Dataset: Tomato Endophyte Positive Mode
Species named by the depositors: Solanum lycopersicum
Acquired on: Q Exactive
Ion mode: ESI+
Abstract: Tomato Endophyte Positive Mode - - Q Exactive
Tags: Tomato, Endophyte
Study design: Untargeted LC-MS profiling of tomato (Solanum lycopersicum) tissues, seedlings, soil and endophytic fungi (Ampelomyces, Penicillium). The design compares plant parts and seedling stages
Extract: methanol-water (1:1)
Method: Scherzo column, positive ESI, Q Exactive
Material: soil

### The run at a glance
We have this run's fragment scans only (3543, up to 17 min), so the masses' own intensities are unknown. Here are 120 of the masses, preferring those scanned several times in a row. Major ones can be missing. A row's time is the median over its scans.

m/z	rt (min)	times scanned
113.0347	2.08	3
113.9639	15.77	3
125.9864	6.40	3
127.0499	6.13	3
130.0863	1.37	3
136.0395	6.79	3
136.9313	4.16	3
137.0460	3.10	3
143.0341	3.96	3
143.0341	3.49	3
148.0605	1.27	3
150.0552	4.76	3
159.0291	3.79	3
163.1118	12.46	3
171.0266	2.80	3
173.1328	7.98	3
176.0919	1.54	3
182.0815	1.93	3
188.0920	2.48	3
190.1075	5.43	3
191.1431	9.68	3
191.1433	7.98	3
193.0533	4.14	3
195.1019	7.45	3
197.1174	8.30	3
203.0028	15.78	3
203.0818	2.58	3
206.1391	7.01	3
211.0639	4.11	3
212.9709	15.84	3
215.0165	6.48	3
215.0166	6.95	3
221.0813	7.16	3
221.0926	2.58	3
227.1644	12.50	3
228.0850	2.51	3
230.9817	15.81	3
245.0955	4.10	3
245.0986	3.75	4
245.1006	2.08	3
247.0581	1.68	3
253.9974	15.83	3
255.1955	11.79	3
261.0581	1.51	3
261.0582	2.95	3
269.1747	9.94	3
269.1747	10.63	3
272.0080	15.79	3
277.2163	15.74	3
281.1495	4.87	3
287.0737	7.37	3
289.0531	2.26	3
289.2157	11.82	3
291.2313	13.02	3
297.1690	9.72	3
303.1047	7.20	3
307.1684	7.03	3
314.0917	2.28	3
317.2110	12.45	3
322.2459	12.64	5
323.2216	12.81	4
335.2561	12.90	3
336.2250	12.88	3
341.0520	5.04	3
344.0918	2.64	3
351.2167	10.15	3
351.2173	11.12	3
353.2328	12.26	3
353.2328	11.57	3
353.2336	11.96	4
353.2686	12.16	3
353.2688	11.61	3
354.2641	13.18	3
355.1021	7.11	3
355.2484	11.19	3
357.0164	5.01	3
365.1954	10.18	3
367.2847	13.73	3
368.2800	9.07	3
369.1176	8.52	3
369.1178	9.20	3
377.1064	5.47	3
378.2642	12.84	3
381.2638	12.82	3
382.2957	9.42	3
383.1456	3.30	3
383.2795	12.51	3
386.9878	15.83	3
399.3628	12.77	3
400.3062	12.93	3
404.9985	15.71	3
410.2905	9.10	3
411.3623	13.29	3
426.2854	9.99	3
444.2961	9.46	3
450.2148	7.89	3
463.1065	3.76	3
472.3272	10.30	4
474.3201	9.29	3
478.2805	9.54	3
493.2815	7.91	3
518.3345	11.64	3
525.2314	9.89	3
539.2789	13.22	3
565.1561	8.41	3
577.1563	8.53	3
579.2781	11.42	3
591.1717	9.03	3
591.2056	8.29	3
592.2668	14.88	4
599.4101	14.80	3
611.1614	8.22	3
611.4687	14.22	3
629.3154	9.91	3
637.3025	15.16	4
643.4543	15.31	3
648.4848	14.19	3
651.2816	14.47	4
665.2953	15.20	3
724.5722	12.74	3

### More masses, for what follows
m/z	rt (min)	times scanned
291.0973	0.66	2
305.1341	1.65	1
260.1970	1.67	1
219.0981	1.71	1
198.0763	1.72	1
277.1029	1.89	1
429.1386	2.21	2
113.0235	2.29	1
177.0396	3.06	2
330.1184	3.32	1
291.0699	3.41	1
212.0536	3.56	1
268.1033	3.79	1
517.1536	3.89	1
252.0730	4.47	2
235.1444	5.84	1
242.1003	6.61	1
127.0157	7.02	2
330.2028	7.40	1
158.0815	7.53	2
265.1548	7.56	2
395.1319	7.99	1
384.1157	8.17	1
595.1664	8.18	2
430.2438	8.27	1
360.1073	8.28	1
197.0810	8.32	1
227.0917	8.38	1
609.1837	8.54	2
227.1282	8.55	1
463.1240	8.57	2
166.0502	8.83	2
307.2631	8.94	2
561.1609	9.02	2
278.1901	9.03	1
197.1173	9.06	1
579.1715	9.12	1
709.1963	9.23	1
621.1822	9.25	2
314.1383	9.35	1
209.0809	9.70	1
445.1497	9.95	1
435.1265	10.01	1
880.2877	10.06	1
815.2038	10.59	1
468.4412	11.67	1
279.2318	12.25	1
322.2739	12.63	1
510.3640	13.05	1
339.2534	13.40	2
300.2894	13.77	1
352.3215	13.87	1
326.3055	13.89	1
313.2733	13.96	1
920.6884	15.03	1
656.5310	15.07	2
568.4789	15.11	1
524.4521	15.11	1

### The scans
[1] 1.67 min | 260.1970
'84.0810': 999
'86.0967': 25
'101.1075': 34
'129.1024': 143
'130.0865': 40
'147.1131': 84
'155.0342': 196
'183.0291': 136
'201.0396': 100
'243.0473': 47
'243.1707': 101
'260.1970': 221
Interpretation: Level 3: C12H25N3O3 | [M+H]+ | H-Lys-Leu-OH or isomer | CC(C)CC(NC(=O)C(N)CCCCN)C(=O)O.
Peak assignments: m/z 84.0810 C5H10N+; m/z 86.0967 C5H12N+; m/z 101.1075 C5H13N2+; m/z 129.1024 C6H13N2O+; m/z 130.0865 C6H12NO2+; m/z 147.1131 C6H15N2O2+; m/z 243.1707 C12H23N2O3+ (loss of NH3); m/z 260.1970 C12H26N3O3+ precursor

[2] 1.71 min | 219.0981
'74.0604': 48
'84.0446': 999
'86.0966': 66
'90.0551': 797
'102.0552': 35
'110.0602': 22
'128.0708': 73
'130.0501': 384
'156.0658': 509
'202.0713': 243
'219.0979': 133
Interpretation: Level 2: Gamma-Glutamylalanine | C8H14N2O5 | [M+H]+ | CC(NC(=O)CCC(N)C(=O)O)C(=O)O. Class: Carboxylic acids and derivatives.
Peak assignments: m/z 84.0446 C4H6NO+; m/z 90.0551 C3H8NO2+; m/z 102.0552 C4H8NO2+ (*CCC(N)C(=O)O); m/z 110.0602 C6H8NO+; m/z 128.0708 C6H10NO2+ (loss of C2H5NO3); m/z 130.0501 C5H8NO3+ (loss of C3H7NO2); m/z 156.0658 C7H10NO3+ (loss of CH5NO2); m/z 202.0713 C8H12NO5+ (loss of NH3); m/z 219.0979 C8H15N2O5+ precursor

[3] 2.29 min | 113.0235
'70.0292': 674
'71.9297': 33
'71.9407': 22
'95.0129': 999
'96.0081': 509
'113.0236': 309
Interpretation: [M+H]+ of C5H4O3; best candidate, uncertain: 2-Furoic acid, O=C(O)c1ccco1.

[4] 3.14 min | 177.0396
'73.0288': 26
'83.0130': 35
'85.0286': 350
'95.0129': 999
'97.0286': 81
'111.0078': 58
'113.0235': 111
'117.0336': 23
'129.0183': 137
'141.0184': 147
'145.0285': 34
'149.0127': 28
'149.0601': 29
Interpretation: Neutral formula C6H8O6 ([M+H]+); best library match Ascorbic acid, SMILES O=C1OC(C(O)CO)C(O)=C1O. Alternative with the same formula: OCC(O)c1oc(O)c(O)c1O.
Peak assignments: m/z 73.0288 C3H5O2+; m/z 83.0130 C4H3O2+ (loss of C2H6O4); m/z 85.0286 C4H5O2+ (loss of C2H4O4); m/z 95.0129 C5H3O2+; m/z 97.0286 C5H5O2+ (loss of CH4O4); m/z 111.0078 C5H3O3+; m/z 113.0235 C5H5O3+ (loss of CH2O2 + H2O); m/z 129.0183 C5H5O4+ (loss of CH4O2); m/z 141.0184 C6H5O4+ (loss of 2 H2O)

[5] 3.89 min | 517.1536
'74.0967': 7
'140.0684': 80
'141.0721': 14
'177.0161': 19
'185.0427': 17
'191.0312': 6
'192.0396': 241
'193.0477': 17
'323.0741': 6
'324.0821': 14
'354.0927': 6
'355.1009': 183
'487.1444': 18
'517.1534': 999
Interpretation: Tentatively COc1cc(OC2OC(CO)C(O)C(O)C2O)cc(OC)c1OC1OC(CO)C(O)C(O)C1O or a related isomer (C20H30O14, [M+Na]+). Confidence 0.66. Class: Organooxygen compounds.
Peak assignments: m/z 177.0161 C7H6NaO4+; m/z 185.0427 C6H10NaO5+; m/z 192.0396 C8H9NaO4+•; m/z 193.0477 C8H10NaO4+; m/z 355.1009 C14H20NaO9+; m/z 487.1444 C19H28NaO13+ (loss of CH2O); m/z 517.1534 C20H30NaO14+ precursor

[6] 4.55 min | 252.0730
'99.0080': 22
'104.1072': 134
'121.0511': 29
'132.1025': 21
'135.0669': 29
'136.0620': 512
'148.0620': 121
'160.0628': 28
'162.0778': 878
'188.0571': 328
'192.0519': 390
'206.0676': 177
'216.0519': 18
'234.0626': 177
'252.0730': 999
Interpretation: [M+H]+ of C9H9N5O4; best candidate, uncertain: 2-(9H-purin-6-ylamino)butanedioic acid, O=C(O)CC(Nc1ncnc2[nH]cnc12)C(=O)O. Confidence 0.60. Class: Carboxylic acids and derivatives.
Peak assignments: m/z 136.0620 C5H6N5+; m/z 148.0620 C6H6N5+; m/z 162.0778 C7H8N5+ (loss of C2H2O4); m/z 188.0571 C8H6N5O+ (loss of CH2O2 + H2O); m/z 192.0519 C7H6N5O2+ (loss of C2H4O2); m/z 206.0676 C8H8N5O2+ (loss of CH2O2); m/z 234.0626 C9H8N5O3+ (loss of H2O); m/z 252.0730 C9H10N5O4+ precursor
Structure candidates for C9H9N5O4 [M+H]+, most likely first: 2-(9H-purin-6-ylamino)butanedioic acid, O=C(O)CC(Nc1ncnc2[nH]cnc12)C(=O)O: 60%; not listed: 40%

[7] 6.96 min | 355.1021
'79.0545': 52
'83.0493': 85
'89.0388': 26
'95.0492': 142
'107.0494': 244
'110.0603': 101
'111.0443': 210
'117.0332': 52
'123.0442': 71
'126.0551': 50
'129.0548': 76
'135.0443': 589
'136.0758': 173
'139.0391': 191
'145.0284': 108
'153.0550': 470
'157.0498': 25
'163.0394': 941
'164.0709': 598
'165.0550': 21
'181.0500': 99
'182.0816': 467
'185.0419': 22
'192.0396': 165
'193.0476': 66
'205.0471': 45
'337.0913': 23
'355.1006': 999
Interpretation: Tentatively Chlorogenic Acid, O=C(C=Cc1ccc(O)c(O)c1)OC1CC(O)(C(=O)O)CC(O)C1O or a related isomer (C16H18O9, [M+H]+). Confidence 0.69.
Peak assignments: m/z 79.0545 C6H7+; m/z 83.0493 C5H7O+; m/z 95.0492 C6H7O+; m/z 107.0494 C7H7O+; m/z 111.0443 C6H7O2+; m/z 117.0332 C8H5O+; m/z 123.0442 C7H7O2+; m/z 129.0548 C6H9O3+; m/z 135.0443 C8H7O2+; m/z 139.0391 C7H7O3+; m/z 145.0284 C9H5O2+; m/z 153.0550 C8H9O3+; m/z 163.0394 C9H7O3+; m/z 181.0500 C9H9O4+; m/z 355.1006 C16H19O9+ precursor
Structure candidates for C16H18O9 [M+H]+, most likely first: Chlorogenic Acid, O=C(C=Cc1ccc(O)c(O)c1)OC1CC(O)(C(=O)O)CC(O)C1O: 12%; 1-Caffeoylquinic acid, O=C(C=Cc1ccc(O)c(O)c1)OC1(C(=O)O)CC(O)C(O)C(O)C1: 6%; not listed: 82%

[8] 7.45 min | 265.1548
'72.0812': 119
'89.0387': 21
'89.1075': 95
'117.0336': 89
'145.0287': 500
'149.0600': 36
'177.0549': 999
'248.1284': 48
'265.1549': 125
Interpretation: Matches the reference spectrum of Feruloylputrescine. Formula C14H20N2O3, ion [M+H]+, structure COc1cc(C=CC(=O)NCCCCN)ccc1O. Class: Cinnamic acids and derivatives.
Peak assignments: m/z 72.0812 C4H10N+ (*CCCCN); m/z 89.0387 C7H5+; m/z 89.1075 C4H13N2+ (*NCCCCN); m/z 117.0336 C8H5O+; m/z 145.0287 C9H5O2+; m/z 149.0600 C9H9O2+ (*C=Cc1ccc(O)c(OC)c1); m/z 177.0549 C10H9O3+ feruloyl acylium; m/z 248.1284 C14H18NO3+ (loss of NH3); m/z 265.1549 C14H21N2O3+ precursor

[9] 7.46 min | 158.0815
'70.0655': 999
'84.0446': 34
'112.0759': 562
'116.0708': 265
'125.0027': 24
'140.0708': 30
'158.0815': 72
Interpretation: [M+H]+ of C7H11NO3, probably N-acetylproline, CC(=O)N1CCCC1C(=O)O. Confidence 0.82.
Peak assignments: m/z 70.0655 C4H8N+ pyrrolinium (proline/pyrrolidine immonium); m/z 112.0759 C6H10NO+ (loss of CH2O2); m/z 116.0708 C5H10NO2+ (loss of C2H2O); m/z 158.0815 C7H12NO3+ precursor
Structure candidates for C7H11NO3 [M+H]+, most likely first: N-acetylproline, CC(=O)N1CCCC1C(=O)O: 82%; not listed: 18%

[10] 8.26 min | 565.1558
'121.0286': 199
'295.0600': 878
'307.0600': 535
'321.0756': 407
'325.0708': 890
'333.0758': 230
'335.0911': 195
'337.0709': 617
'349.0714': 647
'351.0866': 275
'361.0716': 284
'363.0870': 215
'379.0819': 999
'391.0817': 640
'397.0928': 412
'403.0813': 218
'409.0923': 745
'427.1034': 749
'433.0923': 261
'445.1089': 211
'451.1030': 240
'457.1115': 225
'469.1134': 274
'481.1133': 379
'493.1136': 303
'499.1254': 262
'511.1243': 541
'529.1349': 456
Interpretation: [M+H]+ of Isoschaftoside (C26H28O14); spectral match. O=c1cc(-c2ccc(O)cc2)oc2c(C3OC(CO)C(O)C(O)C3O)c(O)c(C3OCC(O)C(O)C3O)c(O)c12 Ambiguous: Schaftoside (O=c1cc(-c2ccc(O)cc2)oc2c(C3OCC(O)C(O)C3O)c(O)c(C3OC(CO)C(O)C(O)C3O)c(O)c12) fits too.
Peak assignments: m/z 121.0286 C7H5O2+; m/z 295.0600 C17H11O5+; m/z 307.0600 C18H11O5+; m/z 321.0756 C19H13O5+; m/z 325.0708 C18H13O6+; m/z 335.0911 C20H15O5+; m/z 337.0709 C19H13O6+; m/z 351.0866 C20H15O6+; m/z 397.0928 C21H17O8+; m/z 403.0813 C23H15O7+; m/z 427.1034 C22H19O9+; m/z 433.0923 C24H17O8+; m/z 451.1030 C24H19O9+; m/z 457.1115 C23H21O10+; m/z 469.1134 C24H21O10+; m/z 481.1133 C25H21O10+; m/z 493.1136 C26H21O10+; m/z 499.1254 C25H23O11+; m/z 511.1243 C26H23O11+ (loss of 3 H2O); m/z 529.1349 C26H25O12+ (loss of 2 H2O)

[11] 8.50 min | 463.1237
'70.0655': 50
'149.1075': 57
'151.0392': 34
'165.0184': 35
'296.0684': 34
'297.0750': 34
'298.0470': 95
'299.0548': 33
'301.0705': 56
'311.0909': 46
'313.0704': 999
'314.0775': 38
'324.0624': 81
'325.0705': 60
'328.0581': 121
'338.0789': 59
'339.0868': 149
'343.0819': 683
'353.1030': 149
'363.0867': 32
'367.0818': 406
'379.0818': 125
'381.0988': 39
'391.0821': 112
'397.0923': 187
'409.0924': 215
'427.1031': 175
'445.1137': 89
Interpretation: C22H22O11, seen as [M+H]+. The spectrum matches Isoscoparin, COc1cc(-c2cc(=O)c3c(O)c(C4OC(CO)C(O)C(O)C4O)c(O)cc3o2)ccc1O (MSI level 2). (Phenylpropanoids and polyketides / Flavonoids).
Peak assignments: m/z 151.0392 C8H7O3+; m/z 165.0184 C8H5O4+; m/z 297.0750 C17H13O5+; m/z 301.0705 C16H13O6+ (*c1c(O)cc2oc(-c3ccc(O)c(OC)c3)cc(=O)c2c1O); m/z 311.0909 C18H15O5+; m/z 313.0704 C17H13O6+; m/z 325.0705 C18H13O6+; m/z 328.0581 C17H12O7+•; m/z 339.0868 C19H15O6+; m/z 343.0819 C18H15O7+; m/z 353.1030 C20H17O6+; m/z 363.0867 C21H15O6+; m/z 367.0818 C20H15O7+; m/z 379.0818 C21H15O7+; m/z 381.0988 C21H17O7+; m/z 391.0821 C22H15O7+; m/z 397.0923 C21H17O8+; m/z 409.0924 C22H17O8+ (loss of 3 H2O); m/z 427.1031 C22H19O9+ (loss of 2 H2O); m/z 445.1137 C22H21O10+ (loss of H2O)

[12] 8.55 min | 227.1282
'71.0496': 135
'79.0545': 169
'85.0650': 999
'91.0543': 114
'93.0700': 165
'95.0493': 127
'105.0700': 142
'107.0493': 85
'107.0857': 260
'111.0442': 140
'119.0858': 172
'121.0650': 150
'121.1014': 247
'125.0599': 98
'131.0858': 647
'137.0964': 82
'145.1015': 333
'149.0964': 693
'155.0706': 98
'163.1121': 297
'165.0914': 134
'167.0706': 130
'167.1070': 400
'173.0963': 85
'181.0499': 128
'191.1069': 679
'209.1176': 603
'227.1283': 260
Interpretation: [M+H]+ of C12H18O4, probably 12-hydroxyjasmonic acid, O=C(O)CC1CCC(=O)C1CC=CCCO. Confidence 0.87.
Peak assignments: m/z 71.0496 C4H7O+ (*C=CCCO); m/z 79.0545 C6H7+; m/z 85.0650 C5H9O+ (*CC=CCCO); m/z 91.0543 C7H7+; m/z 93.0700 C7H9+; m/z 95.0493 C6H7O+; m/z 105.0700 C8H9+; m/z 107.0493 C7H7O+; m/z 107.0857 C8H11+; m/z 111.0442 C6H7O2+; m/z 119.0858 C9H11+; m/z 121.0650 C8H9O+; m/z 121.1014 C9H13+; m/z 125.0599 C7H9O2+; m/z 131.0858 C10H11+; m/z 137.0964 C9H13O+ (loss of C3H6O3); m/z 145.1015 C11H13+; m/z 149.0964 C10H13O+ (loss of C2H6O3); m/z 155.0706 C8H11O3+ (*CC1C(=O)CCC1CC(=O)O); m/z 163.1121 C11H15O+ (loss of CH2O2 + H2O); m/z 165.0914 C10H13O2+ (loss of C2H6O2); m/z 167.0706 C9H11O3+ (loss of C3H8O); m/z 167.1070 C10H15O2+ (*C1CCC(=O)C1CC=CCCO); m/z 173.0963 C12H13O+ (loss of 3 H2O); m/z 191.1069 C12H15O2+ (loss of 2 H2O); m/z 209.1176 C12H17O3+ (loss of H2O); m/z 227.1283 C12H19O4+ precursor
Structure candidates for C12H18O4 [M+H]+, most likely first: 12-hydroxyjasmonic acid, O=C(O)CC1CCC(=O)C1CC=CCCO: 87%; 5-[2-(5-acetyloxolan-2-yl)ethyl]oxolan-2-one, CC(=O)C1CCC(CCC2CCC(=O)O2)O1: 3%; not listed: 10%

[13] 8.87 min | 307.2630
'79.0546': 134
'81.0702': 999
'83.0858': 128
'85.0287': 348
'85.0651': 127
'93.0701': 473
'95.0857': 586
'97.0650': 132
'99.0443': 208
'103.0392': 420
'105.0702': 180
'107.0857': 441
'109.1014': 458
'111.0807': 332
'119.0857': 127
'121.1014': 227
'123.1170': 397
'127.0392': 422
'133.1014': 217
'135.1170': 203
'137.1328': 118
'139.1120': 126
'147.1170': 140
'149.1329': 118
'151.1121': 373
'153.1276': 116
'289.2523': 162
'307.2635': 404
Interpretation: C20H34O2, [M+H]+: FA 20:3 or an isomer (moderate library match). (fatty acid).
Peak assignments: m/z 79.0546 C6H7+; m/z 81.0702 C6H9+; m/z 83.0858 C6H11+; m/z 85.0651 C5H9O+; m/z 93.0701 C7H9+; m/z 95.0857 C7H11+; m/z 97.0650 C6H9O+; m/z 105.0702 C8H9+; m/z 107.0857 C8H11+; m/z 109.1014 C8H13+; m/z 111.0807 C7H11O+; m/z 119.0857 C9H11+; m/z 121.1014 C9H13+; m/z 123.1170 C9H15+; m/z 133.1014 C10H13+; m/z 135.1170 C10H15+; m/z 137.1328 C10H17+; m/z 147.1170 C11H15+; m/z 149.1329 C11H17+; m/z 151.1121 C10H15O+; m/z 153.1276 C10H17O+; m/z 289.2523 C20H33O+ (loss of H2O); m/z 307.2635 C20H35O2+ precursor

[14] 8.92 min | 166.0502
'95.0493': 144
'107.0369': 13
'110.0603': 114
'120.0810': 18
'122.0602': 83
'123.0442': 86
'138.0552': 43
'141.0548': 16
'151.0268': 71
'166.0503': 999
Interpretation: Neutral formula C8H7NO3 ([M+H]+); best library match Coixol, SMILES COc1ccc2[nH]c(=O)oc2c1.
Peak assignments: m/z 95.0493 C6H7O+ (loss of C2HNO2); m/z 110.0603 C6H8NO+ (loss of C2O2); m/z 122.0602 C7H8NO+ (loss of CO2); m/z 123.0442 C7H7O2+ (loss of HNCO); m/z 138.0552 C7H8NO2+ (loss of CO); m/z 151.0268 C7H5NO3+•; m/z 166.0503 C8H8NO3+ precursor

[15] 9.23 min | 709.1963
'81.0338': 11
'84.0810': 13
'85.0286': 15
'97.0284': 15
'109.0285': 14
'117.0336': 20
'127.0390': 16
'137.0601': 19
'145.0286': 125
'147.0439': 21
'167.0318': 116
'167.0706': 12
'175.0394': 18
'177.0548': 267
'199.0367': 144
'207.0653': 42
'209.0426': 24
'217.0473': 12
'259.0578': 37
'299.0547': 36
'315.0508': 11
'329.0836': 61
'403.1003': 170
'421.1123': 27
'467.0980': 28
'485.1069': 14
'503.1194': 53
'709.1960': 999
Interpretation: Tentatively COc1cc(C=CC(=O)OC2C(O)C(CO)OC2(COC(C)=O)OC2OC(COC(C)=O)C(O)C(OC(C)=O)C2OC(C)=O)ccc1O or a related isomer (C30H38O18, [M+Na]+). Confidence 0.50. Class: Carboxylic acids and derivatives.
Peak assignments: m/z 81.0338 C5H5O+; m/z 85.0286 C4H5O2+; m/z 97.0284 C5H5O2+; m/z 109.0285 C6H5O2+; m/z 117.0336 C8H5O+; m/z 127.0390 C6H7O3+; m/z 137.0601 C8H9O2+; m/z 145.0286 C9H5O2+; m/z 147.0439 C9H7O2+; m/z 167.0318 C6H8NaO4+; m/z 167.0706 C9H11O3+; m/z 175.0394 C10H7O3+; m/z 177.0548 C10H9O3+; m/z 199.0367 C10H8NaO3+; m/z 207.0653 C11H11O4+; m/z 209.0426 C8H10NaO5+; m/z 217.0473 C10H10NaO4+; m/z 259.0578 C12H12NaO5+; m/z 299.0547 C16H11O6+; m/z 315.0508 C16H11O7+; m/z 329.0836 C12H18NaO9+; m/z 403.1003 C18H20NaO9+; m/z 485.1069 C22H22NaO11+; m/z 503.1194 C24H23O12+; m/z 709.1960 C30H38NaO18+ precursor

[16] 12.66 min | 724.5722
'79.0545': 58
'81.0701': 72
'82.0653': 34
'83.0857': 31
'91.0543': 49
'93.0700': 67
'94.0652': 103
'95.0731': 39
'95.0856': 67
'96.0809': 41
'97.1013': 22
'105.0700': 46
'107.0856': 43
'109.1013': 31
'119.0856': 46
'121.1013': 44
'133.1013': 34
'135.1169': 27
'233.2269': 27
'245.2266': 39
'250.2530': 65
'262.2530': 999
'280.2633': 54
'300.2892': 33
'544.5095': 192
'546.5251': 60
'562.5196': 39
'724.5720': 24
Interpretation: Probably HexCer 36:3;O2, C42H77NO8, as [M+H]+. Confidence 0.73.
Peak assignments: m/z 79.0545 C6H7+; m/z 81.0701 C6H9+; m/z 91.0543 C7H7+; m/z 93.0700 C7H9+; m/z 94.0652 C6H8N+; m/z 95.0856 C7H11+; m/z 96.0809 C6H10N+; m/z 105.0700 C8H9+; m/z 107.0856 C8H11+; m/z 119.0856 C9H11+; m/z 121.1013 C9H13+; m/z 250.2530 C17H32N+; m/z 262.2530 C18H32N+; m/z 280.2633 C18H34NO+; m/z 544.5095 C36H66NO2+; m/z 546.5251 C36H68NO2+; m/z 724.5720 C42H78NO8+ precursor

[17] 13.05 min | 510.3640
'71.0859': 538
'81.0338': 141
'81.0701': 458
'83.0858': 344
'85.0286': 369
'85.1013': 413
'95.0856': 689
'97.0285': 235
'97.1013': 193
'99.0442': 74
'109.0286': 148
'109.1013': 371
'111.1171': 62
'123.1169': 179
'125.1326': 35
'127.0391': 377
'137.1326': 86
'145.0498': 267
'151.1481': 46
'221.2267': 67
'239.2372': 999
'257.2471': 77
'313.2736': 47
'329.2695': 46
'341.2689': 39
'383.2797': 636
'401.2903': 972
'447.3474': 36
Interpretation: Tentatively CCCCCCCCCCCCCCCC(=O)OCC1OC(OCC(O)CO)C(O)C(O)C1O or a related isomer (C25H48O9, [M+NH4]+). Confidence 0.51.
Peak assignments: m/z 71.0859 C5H11+; m/z 81.0338 C5H5O+; m/z 81.0701 C6H9+; m/z 83.0858 C6H11+; m/z 85.0286 C4H5O2+; m/z 85.1013 C6H13+; m/z 95.0856 C7H11+; m/z 97.0285 C5H5O2+; m/z 97.1013 C7H13+; m/z 99.0442 C5H7O2+; m/z 109.0286 C6H5O2+; m/z 109.1013 C8H13+; m/z 111.1171 C8H15+; m/z 123.1169 C9H15+; m/z 127.0391 C6H7O3+; m/z 137.1326 C10H17+; m/z 145.0498 C6H9O4+; m/z 151.1481 C11H19+; m/z 221.2267 C16H29+; m/z 239.2372 C16H31O+; m/z 257.2471 C16H33O2+; m/z 313.2736 C19H37O3+; m/z 329.2695 C19H37O4+; m/z 383.2797 C22H39O5+; m/z 401.2903 C22H41O6+
Structure candidates for C25H48O9 [M+NH4]+, most likely first: CCCCCCCCCCCCCCCC(=O)OCC1OC(OCC(O)CO)C(O)C(O)C1O: 23%; not listed: 77%

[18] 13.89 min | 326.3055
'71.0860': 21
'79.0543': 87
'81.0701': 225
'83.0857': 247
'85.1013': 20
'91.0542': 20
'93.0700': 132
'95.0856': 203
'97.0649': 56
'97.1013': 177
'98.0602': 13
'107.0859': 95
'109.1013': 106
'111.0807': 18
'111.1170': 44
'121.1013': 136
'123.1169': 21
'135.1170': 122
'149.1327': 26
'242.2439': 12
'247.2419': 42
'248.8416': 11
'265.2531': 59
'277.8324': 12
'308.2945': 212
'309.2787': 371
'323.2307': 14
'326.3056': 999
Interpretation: A weak lead: NAE 18:1, C20H39NO2, [M+H]+. Confidence 0.53.
Peak assignments: m/z 71.0860 C5H11+; m/z 79.0543 C6H7+; m/z 81.0701 C6H9+; m/z 83.0857 C6H11+; m/z 85.1013 C6H13+; m/z 91.0542 C7H7+; m/z 93.0700 C7H9+; m/z 95.0856 C7H11+; m/z 97.0649 C6H9O+; m/z 97.1013 C7H13+; m/z 107.0859 C8H11+; m/z 109.1013 C8H13+; m/z 111.0807 C7H11O+; m/z 111.1170 C8H15+; m/z 121.1013 C9H13+; m/z 123.1169 C9H15+; m/z 135.1170 C10H15+; m/z 149.1327 C11H17+; m/z 247.2419 C18H31+; m/z 265.2531 C18H33O+ (loss of C2H7NO); m/z 308.2945 C20H38NO+ (loss of H2O); m/z 309.2787 C20H37O2+ (loss of NH3); m/z 326.3056 C20H40NO2+ precursor

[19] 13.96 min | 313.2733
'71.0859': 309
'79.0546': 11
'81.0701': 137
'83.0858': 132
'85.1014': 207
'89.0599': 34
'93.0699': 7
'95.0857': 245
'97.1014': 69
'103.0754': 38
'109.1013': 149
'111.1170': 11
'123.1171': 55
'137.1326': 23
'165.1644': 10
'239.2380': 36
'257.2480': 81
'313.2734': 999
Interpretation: Probably MG 16:0, C19H38O4, as [M+H-H2O]+. Confidence 0.79.
Peak assignments: m/z 71.0859 C5H11+; m/z 81.0701 C6H9+; m/z 83.0858 C6H11+; m/z 85.1014 C6H13+; m/z 95.0857 C7H11+; m/z 97.1014 C7H13+; m/z 103.0754 C5H11O2+; m/z 109.1013 C8H13+; m/z 123.1171 C9H15+; m/z 137.1326 C10H17+; m/z 239.2380 C16H31O+ (loss of C3H6O2); m/z 257.2480 C16H33O2+ (loss of C3H4O); m/z 313.2734 C19H37O3+ precursor

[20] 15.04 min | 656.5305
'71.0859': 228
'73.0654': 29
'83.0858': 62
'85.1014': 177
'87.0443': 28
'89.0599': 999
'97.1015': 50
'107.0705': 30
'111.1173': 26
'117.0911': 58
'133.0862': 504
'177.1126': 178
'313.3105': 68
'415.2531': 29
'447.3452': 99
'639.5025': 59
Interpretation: Tentatively CCCCCCCCCCCCCCCCOCCOCCOCCOCCOCCOCCOCCOCCOCCO or a related isomer (C34H70O10, [M+NH4]+). Confidence 0.66. Class: Organooxygen compounds.
Peak assignments: m/z 71.0859 C5H11+; m/z 83.0858 C6H11+; m/z 85.1014 C6H13+; m/z 97.1015 C7H13+; m/z 117.0911 C6H13O2+; m/z 313.3105 C20H41O2+; m/z 639.5025 C34H71O10+ (loss of NH3)

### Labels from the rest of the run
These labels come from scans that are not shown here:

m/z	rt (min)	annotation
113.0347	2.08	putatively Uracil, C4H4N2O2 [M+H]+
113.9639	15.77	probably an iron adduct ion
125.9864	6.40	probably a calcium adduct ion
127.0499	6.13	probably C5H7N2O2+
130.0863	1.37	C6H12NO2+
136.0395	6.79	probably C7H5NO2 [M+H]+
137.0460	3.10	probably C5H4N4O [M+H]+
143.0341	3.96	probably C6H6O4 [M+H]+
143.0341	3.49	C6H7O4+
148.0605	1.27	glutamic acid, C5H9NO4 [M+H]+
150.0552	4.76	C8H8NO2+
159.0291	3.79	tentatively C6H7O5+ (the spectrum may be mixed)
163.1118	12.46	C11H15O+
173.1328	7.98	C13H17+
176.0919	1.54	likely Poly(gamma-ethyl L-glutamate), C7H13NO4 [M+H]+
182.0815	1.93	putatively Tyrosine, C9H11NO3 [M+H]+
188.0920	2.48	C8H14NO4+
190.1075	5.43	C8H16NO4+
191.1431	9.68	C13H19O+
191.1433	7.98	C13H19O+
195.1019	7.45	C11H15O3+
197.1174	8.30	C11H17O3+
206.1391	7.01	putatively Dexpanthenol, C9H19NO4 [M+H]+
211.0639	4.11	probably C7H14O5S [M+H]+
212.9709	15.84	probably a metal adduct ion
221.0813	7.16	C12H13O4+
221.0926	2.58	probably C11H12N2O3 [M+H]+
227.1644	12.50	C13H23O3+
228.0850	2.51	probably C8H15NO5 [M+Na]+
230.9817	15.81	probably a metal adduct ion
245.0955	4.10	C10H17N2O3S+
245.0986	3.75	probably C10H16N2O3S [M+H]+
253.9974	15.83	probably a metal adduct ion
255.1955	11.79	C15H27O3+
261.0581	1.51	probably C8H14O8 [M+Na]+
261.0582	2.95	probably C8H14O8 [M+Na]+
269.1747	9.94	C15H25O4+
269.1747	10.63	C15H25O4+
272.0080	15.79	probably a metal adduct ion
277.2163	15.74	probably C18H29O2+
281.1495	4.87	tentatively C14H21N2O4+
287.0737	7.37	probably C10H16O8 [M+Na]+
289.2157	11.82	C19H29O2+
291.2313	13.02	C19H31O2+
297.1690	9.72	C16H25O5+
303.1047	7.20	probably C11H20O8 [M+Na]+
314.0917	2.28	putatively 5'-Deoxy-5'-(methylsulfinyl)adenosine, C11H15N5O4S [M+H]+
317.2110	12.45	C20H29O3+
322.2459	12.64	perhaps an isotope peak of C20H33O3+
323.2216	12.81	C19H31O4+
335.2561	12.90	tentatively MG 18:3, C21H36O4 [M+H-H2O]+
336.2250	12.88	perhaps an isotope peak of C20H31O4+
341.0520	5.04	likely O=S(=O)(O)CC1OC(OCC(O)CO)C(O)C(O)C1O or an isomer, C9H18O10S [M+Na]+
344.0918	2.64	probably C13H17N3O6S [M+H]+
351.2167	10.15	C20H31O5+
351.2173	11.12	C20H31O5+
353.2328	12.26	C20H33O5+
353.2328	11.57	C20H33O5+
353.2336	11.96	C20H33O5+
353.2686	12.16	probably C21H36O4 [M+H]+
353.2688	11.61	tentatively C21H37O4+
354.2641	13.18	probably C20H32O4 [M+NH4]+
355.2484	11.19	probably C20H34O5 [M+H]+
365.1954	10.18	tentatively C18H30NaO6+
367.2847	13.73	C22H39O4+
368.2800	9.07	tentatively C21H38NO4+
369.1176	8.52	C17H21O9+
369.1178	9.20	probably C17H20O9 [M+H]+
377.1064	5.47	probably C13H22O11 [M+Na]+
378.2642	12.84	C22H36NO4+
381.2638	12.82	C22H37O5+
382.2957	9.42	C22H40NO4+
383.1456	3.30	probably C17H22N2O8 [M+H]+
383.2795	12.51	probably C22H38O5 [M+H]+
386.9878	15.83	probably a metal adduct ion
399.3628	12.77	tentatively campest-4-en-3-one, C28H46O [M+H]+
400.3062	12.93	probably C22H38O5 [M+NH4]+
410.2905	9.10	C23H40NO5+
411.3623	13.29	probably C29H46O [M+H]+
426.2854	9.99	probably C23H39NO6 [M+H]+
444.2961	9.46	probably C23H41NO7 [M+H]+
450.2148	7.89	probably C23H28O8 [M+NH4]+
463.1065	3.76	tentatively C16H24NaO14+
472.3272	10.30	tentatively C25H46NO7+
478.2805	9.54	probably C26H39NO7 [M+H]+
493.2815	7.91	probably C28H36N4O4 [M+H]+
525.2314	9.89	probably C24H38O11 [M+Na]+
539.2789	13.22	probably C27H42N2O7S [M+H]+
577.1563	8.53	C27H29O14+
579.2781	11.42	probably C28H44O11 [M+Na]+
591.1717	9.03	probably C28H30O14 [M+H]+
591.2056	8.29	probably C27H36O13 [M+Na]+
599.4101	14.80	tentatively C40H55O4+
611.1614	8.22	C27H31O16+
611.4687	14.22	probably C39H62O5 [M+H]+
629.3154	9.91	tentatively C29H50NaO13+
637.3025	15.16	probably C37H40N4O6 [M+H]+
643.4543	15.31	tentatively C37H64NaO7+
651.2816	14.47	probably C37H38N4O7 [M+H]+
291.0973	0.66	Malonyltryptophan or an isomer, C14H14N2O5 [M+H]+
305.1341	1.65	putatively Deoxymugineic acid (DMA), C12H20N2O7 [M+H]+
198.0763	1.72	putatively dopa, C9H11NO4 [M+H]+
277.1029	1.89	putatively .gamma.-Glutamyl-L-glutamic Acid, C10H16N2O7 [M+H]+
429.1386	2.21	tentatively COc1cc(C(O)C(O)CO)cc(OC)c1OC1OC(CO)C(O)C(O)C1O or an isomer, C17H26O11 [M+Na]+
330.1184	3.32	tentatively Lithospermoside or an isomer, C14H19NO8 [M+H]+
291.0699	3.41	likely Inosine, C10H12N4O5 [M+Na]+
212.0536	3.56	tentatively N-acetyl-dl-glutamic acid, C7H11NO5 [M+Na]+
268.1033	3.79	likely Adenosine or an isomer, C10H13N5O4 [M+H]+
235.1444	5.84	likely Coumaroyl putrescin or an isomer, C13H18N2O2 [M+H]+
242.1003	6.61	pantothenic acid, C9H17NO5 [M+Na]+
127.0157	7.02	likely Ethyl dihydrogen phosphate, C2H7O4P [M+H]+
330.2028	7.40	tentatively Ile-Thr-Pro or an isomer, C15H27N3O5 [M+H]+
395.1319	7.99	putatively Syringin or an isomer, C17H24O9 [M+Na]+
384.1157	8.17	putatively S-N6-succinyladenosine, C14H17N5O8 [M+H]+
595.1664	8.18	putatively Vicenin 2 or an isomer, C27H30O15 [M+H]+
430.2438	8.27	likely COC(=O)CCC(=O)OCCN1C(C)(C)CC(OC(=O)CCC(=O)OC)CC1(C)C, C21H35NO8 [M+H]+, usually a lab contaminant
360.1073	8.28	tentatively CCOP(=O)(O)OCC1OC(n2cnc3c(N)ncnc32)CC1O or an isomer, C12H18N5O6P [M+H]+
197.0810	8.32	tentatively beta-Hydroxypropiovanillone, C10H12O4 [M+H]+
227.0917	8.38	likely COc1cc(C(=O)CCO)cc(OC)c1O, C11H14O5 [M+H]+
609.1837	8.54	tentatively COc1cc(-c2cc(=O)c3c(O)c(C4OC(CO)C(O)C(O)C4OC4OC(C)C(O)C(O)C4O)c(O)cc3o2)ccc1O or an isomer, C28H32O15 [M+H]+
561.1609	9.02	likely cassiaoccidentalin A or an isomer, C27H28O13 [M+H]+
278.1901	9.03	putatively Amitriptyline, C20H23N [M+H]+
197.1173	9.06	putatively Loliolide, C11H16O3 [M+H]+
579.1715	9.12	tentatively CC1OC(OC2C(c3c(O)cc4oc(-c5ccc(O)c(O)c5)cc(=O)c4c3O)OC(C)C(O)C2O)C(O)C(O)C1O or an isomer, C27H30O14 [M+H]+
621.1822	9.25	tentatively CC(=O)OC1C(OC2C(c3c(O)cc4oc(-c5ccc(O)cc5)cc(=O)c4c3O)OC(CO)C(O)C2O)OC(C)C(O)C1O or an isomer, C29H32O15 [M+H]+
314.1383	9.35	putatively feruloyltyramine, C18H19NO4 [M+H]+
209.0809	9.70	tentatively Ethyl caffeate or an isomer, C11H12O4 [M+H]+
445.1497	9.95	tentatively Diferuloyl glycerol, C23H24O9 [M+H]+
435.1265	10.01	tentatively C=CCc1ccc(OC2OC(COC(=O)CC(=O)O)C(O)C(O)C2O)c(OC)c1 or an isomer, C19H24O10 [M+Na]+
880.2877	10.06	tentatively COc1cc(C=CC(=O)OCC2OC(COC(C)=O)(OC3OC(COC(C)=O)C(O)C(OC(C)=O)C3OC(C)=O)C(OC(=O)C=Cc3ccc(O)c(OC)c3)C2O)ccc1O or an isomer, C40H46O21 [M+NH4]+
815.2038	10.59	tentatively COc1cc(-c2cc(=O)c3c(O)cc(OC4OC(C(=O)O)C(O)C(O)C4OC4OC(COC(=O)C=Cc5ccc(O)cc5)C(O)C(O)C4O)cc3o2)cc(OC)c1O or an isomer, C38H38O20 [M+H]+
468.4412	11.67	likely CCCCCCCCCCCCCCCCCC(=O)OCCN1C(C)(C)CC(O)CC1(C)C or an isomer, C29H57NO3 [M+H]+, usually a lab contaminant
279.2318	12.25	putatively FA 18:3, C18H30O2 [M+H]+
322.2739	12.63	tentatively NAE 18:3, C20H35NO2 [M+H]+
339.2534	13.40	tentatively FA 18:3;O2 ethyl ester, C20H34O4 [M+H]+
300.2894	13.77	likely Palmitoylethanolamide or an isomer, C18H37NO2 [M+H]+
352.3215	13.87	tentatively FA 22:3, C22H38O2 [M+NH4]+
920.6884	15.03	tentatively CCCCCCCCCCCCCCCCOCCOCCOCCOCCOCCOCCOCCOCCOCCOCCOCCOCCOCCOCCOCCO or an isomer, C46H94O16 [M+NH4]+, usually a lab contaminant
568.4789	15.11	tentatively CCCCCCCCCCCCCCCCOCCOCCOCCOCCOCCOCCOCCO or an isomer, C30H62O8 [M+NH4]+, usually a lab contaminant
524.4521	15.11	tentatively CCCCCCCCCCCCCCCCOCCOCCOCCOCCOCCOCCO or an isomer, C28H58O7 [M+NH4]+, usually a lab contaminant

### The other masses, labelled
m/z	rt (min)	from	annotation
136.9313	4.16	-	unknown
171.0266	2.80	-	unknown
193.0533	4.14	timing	probably [M+H-H2O]+ of the molecule that gives 211.0639 (C7H14O5S)
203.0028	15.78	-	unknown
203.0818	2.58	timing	probably [M+H-H2O]+ of the molecule that gives 221.0926 (C11H12N2O3)
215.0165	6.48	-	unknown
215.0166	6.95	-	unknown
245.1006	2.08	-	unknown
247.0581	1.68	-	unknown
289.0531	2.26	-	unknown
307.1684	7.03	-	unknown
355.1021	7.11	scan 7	tentatively Chlorogenic Acid or an isomer, C16H18O9 [M+H]+
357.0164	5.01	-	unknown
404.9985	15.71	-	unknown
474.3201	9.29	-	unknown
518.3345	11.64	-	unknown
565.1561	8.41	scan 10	putatively Isoschaftoside or an isomer, C26H28O14 [M+H]+
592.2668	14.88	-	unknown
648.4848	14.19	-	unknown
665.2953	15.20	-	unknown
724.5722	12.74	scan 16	likely HexCer 36:3;O2, C42H77NO8 [M+H]+
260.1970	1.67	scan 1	tentatively H-Lys-Leu-OH or an isomer, C12H25N3O3 [M+H]+
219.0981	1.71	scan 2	putatively Gamma-Glutamylalanine, C8H14N2O5 [M+H]+
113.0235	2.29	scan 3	tentatively 2-Furoic acid, C5H4O3 [M+H]+
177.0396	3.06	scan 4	putatively Ascorbic acid or an isomer, C6H8O6 [M+H]+
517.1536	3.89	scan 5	tentatively COc1cc(OC2OC(CO)C(O)C(O)C2O)cc(OC)c1OC1OC(CO)C(O)C(O)C1O or an isomer, C20H30O14 [M+Na]+
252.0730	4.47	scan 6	tentatively 2-(9H-purin-6-ylamino)butanedioic acid, C9H9N5O4 [M+H]+
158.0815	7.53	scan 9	likely N-acetylproline, C7H11NO3 [M+H]+
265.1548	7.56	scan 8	putatively Feruloylputrescine, C14H20N2O3 [M+H]+
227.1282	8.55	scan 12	likely 12-hydroxyjasmonic acid, C12H18O4 [M+H]+
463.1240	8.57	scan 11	putatively Isoscoparin, C22H22O11 [M+H]+
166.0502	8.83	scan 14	putatively Coixol, C8H7NO3 [M+H]+
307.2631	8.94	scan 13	tentatively FA 20:3 or an isomer, C20H34O2 [M+H]+
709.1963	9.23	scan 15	tentatively COc1cc(C=CC(=O)OC2C(O)C(CO)OC2(COC(C)=O)OC2OC(COC(C)=O)C(O)C(OC(C)=O)C2OC(C)=O)ccc1O or an isomer, C30H38O18 [M+Na]+
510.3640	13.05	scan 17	tentatively CCCCCCCCCCCCCCCC(=O)OCC1OC(OCC(O)CO)C(O)C(O)C1O or an isomer, C25H48O9 [M+NH4]+
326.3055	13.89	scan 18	tentatively NAE 18:1, C20H39NO2 [M+H]+
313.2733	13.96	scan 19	likely MG 16:0, C19H38O4 [M+H-H2O]+
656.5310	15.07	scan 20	tentatively CCCCCCCCCCCCCCCCOCCOCCOCCOCCOCCOCCOCCOCCOCCO or an isomer, C34H70O10 [M+NH4]+, usually a lab contaminant

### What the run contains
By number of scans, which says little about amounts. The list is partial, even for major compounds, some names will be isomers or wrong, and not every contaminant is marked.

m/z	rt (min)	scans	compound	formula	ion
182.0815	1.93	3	putatively Tyrosine	C9H11NO3	[M+H]+
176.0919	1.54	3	likely Poly(gamma-ethyl L-glutamate)	C7H13NO4	[M+H]+
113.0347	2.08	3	putatively Uracil	C4H4N2O2	[M+H]+
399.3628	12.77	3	tentatively campest-4-en-3-one	C28H46O	[M+H]+
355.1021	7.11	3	tentatively Chlorogenic Acid or an isomer	C16H18O9	[M+H]+
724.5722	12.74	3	likely HexCer 36:3;O2	C42H77NO8	[M+H]+
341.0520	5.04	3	likely O=S(=O)(O)CC1OC(OCC(O)CO)C(O)C(O)C1O or an isomer	C9H18O10S	[M+Na]+
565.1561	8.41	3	putatively Isoschaftoside or an isomer	C26H28O14	[M+H]+
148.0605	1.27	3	glutamic acid	C5H9NO4	[M+H]+
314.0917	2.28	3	putatively 5'-Deoxy-5'-(methylsulfinyl)adenosine	C11H15N5O4S	[M+H]+
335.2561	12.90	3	tentatively MG 18:3	C21H36O4	[M+H-H2O]+
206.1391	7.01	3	putatively Dexpanthenol	C9H19NO4	[M+H]+
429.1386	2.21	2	tentatively COc1cc(C(O)C(O)CO)cc(OC)c1OC1OC(CO)C(O)C(O)C1O or an isomer	C17H26O11	[M+Na]+
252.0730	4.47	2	tentatively 2-(9H-purin-6-ylamino)butanedioic acid	C9H9N5O4	[M+H]+
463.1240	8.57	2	putatively Isoscoparin	C22H22O11	[M+H]+
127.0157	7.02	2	likely Ethyl dihydrogen phosphate	C2H7O4P	[M+H]+
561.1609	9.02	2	likely cassiaoccidentalin A or an isomer	C27H28O13	[M+H]+
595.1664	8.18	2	putatively Vicenin 2 or an isomer	C27H30O15	[M+H]+
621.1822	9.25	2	tentatively CC(=O)OC1C(OC2C(c3c(O)cc4oc(-c5ccc(O)cc5)cc(=O)c4c3O)OC(CO)C(O)C2O)OC(C)C(O)C1O or an isomer	C29H32O15	[M+H]+
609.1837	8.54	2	tentatively COc1cc(-c2cc(=O)c3c(O)c(C4OC(CO)C(O)C(O)C4OC4OC(C)C(O)C(O)C4O)c(O)cc3o2)ccc1O or an isomer	C28H32O15	[M+H]+
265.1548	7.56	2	putatively Feruloylputrescine	C14H20N2O3	[M+H]+
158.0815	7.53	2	likely N-acetylproline	C7H11NO3	[M+H]+
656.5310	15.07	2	tentatively CCCCCCCCCCCCCCCCOCCOCCOCCOCCOCCOCCOCCOCCOCCO or an isomer, usually a lab contaminant	C34H70O10	[M+NH4]+
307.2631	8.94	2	tentatively FA 20:3 or an isomer	C20H34O2	[M+H]+
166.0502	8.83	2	putatively Coixol	C8H7NO3	[M+H]+
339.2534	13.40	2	tentatively FA 18:3;O2 ethyl ester	C20H34O4	[M+H]+
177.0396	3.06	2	putatively Ascorbic acid or an isomer	C6H8O6	[M+H]+
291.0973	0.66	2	Malonyltryptophan or an isomer	C14H14N2O5	[M+H]+
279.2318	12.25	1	putatively FA 18:3	C18H30O2	[M+H]+
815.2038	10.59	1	tentatively COc1cc(-c2cc(=O)c3c(O)cc(OC4OC(C(=O)O)C(O)C(O)C4OC4OC(COC(=O)C=Cc5ccc(O)cc5)C(O)C(O)C4O)cc3o2)cc(OC)c1O or an isomer	C38H38O20	[M+H]+
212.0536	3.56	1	tentatively N-acetyl-dl-glutamic acid	C7H11NO5	[M+Na]+
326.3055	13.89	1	tentatively NAE 18:1	C20H39NO2	[M+H]+
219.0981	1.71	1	putatively Gamma-Glutamylalanine	C8H14N2O5	[M+H]+
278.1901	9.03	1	putatively Amitriptyline	C20H23N	[M+H]+
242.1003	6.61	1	pantothenic acid	C9H17NO5	[M+Na]+
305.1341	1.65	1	putatively Deoxymugineic acid (DMA)	C12H20N2O7	[M+H]+
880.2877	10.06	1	tentatively COc1cc(C=CC(=O)OCC2OC(COC(C)=O)(OC3OC(COC(C)=O)C(O)C(OC(C)=O)C3OC(C)=O)C(OC(=O)C=Cc3ccc(O)c(OC)c3)C2O)ccc1O or an isomer	C40H46O21	[M+NH4]+
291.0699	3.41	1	likely Inosine	C10H12N4O5	[M+Na]+
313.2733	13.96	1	likely MG 16:0	C19H38O4	[M+H-H2O]+
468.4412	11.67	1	likely CCCCCCCCCCCCCCCCCC(=O)OCCN1C(C)(C)CC(O)CC1(C)C or an isomer, usually a lab contaminant	C29H57NO3	[M+H]+
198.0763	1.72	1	putatively dopa	C9H11NO4	[M+H]+
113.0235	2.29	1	tentatively 2-Furoic acid	C5H4O3	[M+H]+
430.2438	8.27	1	likely COC(=O)CCC(=O)OCCN1C(C)(C)CC(OC(=O)CCC(=O)OC)CC1(C)C, usually a lab contaminant	C21H35NO8	[M+H]+
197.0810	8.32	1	tentatively beta-Hydroxypropiovanillone	C10H12O4	[M+H]+
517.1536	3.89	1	tentatively COc1cc(OC2OC(CO)C(O)C(O)C2O)cc(OC)c1OC1OC(CO)C(O)C(O)C1O or an isomer	C20H30O14	[M+Na]+
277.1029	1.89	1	putatively .gamma.-Glutamyl-L-glutamic Acid	C10H16N2O7	[M+H]+
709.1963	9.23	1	tentatively COc1cc(C=CC(=O)OC2C(O)C(CO)OC2(COC(C)=O)OC2OC(COC(C)=O)C(O)C(OC(C)=O)C2OC(C)=O)ccc1O or an isomer	C30H38O18	[M+Na]+
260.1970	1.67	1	tentatively H-Lys-Leu-OH or an isomer	C12H25N3O3	[M+H]+
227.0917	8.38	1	likely COc1cc(C(=O)CCO)cc(OC)c1O	C11H14O5	[M+H]+
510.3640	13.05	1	tentatively CCCCCCCCCCCCCCCC(=O)OCC1OC(OCC(O)CO)C(O)C(O)C1O or an isomer	C25H48O9	[M+NH4]+
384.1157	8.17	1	putatively S-N6-succinyladenosine	C14H17N5O8	[M+H]+
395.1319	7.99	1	putatively Syringin or an isomer	C17H24O9	[M+Na]+
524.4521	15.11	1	tentatively CCCCCCCCCCCCCCCCOCCOCCOCCOCCOCCOCCO or an isomer, usually a lab contaminant	C28H58O7	[M+NH4]+
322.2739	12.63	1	tentatively NAE 18:3	C20H35NO2	[M+H]+
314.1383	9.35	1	putatively feruloyltyramine	C18H19NO4	[M+H]+
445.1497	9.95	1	tentatively Diferuloyl glycerol	C23H24O9	[M+H]+
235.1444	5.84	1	likely Coumaroyl putrescin or an isomer	C13H18N2O2	[M+H]+
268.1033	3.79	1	likely Adenosine or an isomer	C10H13N5O4	[M+H]+
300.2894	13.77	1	likely Palmitoylethanolamide or an isomer	C18H37NO2	[M+H]+
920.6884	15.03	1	tentatively CCCCCCCCCCCCCCCCOCCOCCOCCOCCOCCOCCOCCOCCOCCOCCOCCOCCOCCOCCOCCO or an isomer, usually a lab contaminant	C46H94O16	[M+NH4]+
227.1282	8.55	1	likely 12-hydroxyjasmonic acid	C12H18O4	[M+H]+
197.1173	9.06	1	putatively Loliolide	C11H16O3	[M+H]+
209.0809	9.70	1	tentatively Ethyl caffeate or an isomer	C11H12O4	[M+H]+
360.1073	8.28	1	tentatively CCOP(=O)(O)OCC1OC(n2cnc3c(N)ncnc32)CC1O or an isomer	C12H18N5O6P	[M+H]+
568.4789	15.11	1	tentatively CCCCCCCCCCCCCCCCOCCOCCOCCOCCOCCOCCOCCO or an isomer, usually a lab contaminant	C30H62O8	[M+NH4]+
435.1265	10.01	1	tentatively C=CCc1ccc(OC2OC(COC(=O)CC(=O)O)C(O)C(O)C2O)c(OC)c1 or an isomer	C19H24O10	[M+Na]+
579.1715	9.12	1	tentatively CC1OC(OC2C(c3c(O)cc4oc(-c5ccc(O)c(O)c5)cc(=O)c4c3O)OC(C)C(O)C2O)C(O)C(O)C1O or an isomer	C27H30O14	[M+H]+
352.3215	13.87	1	tentatively FA 22:3	C22H38O2	[M+NH4]+
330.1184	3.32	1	tentatively Lithospermoside or an isomer	C14H19NO8	[M+H]+
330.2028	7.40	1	tentatively Ile-Thr-Pro or an isomer	C15H27N3O5	[M+H]+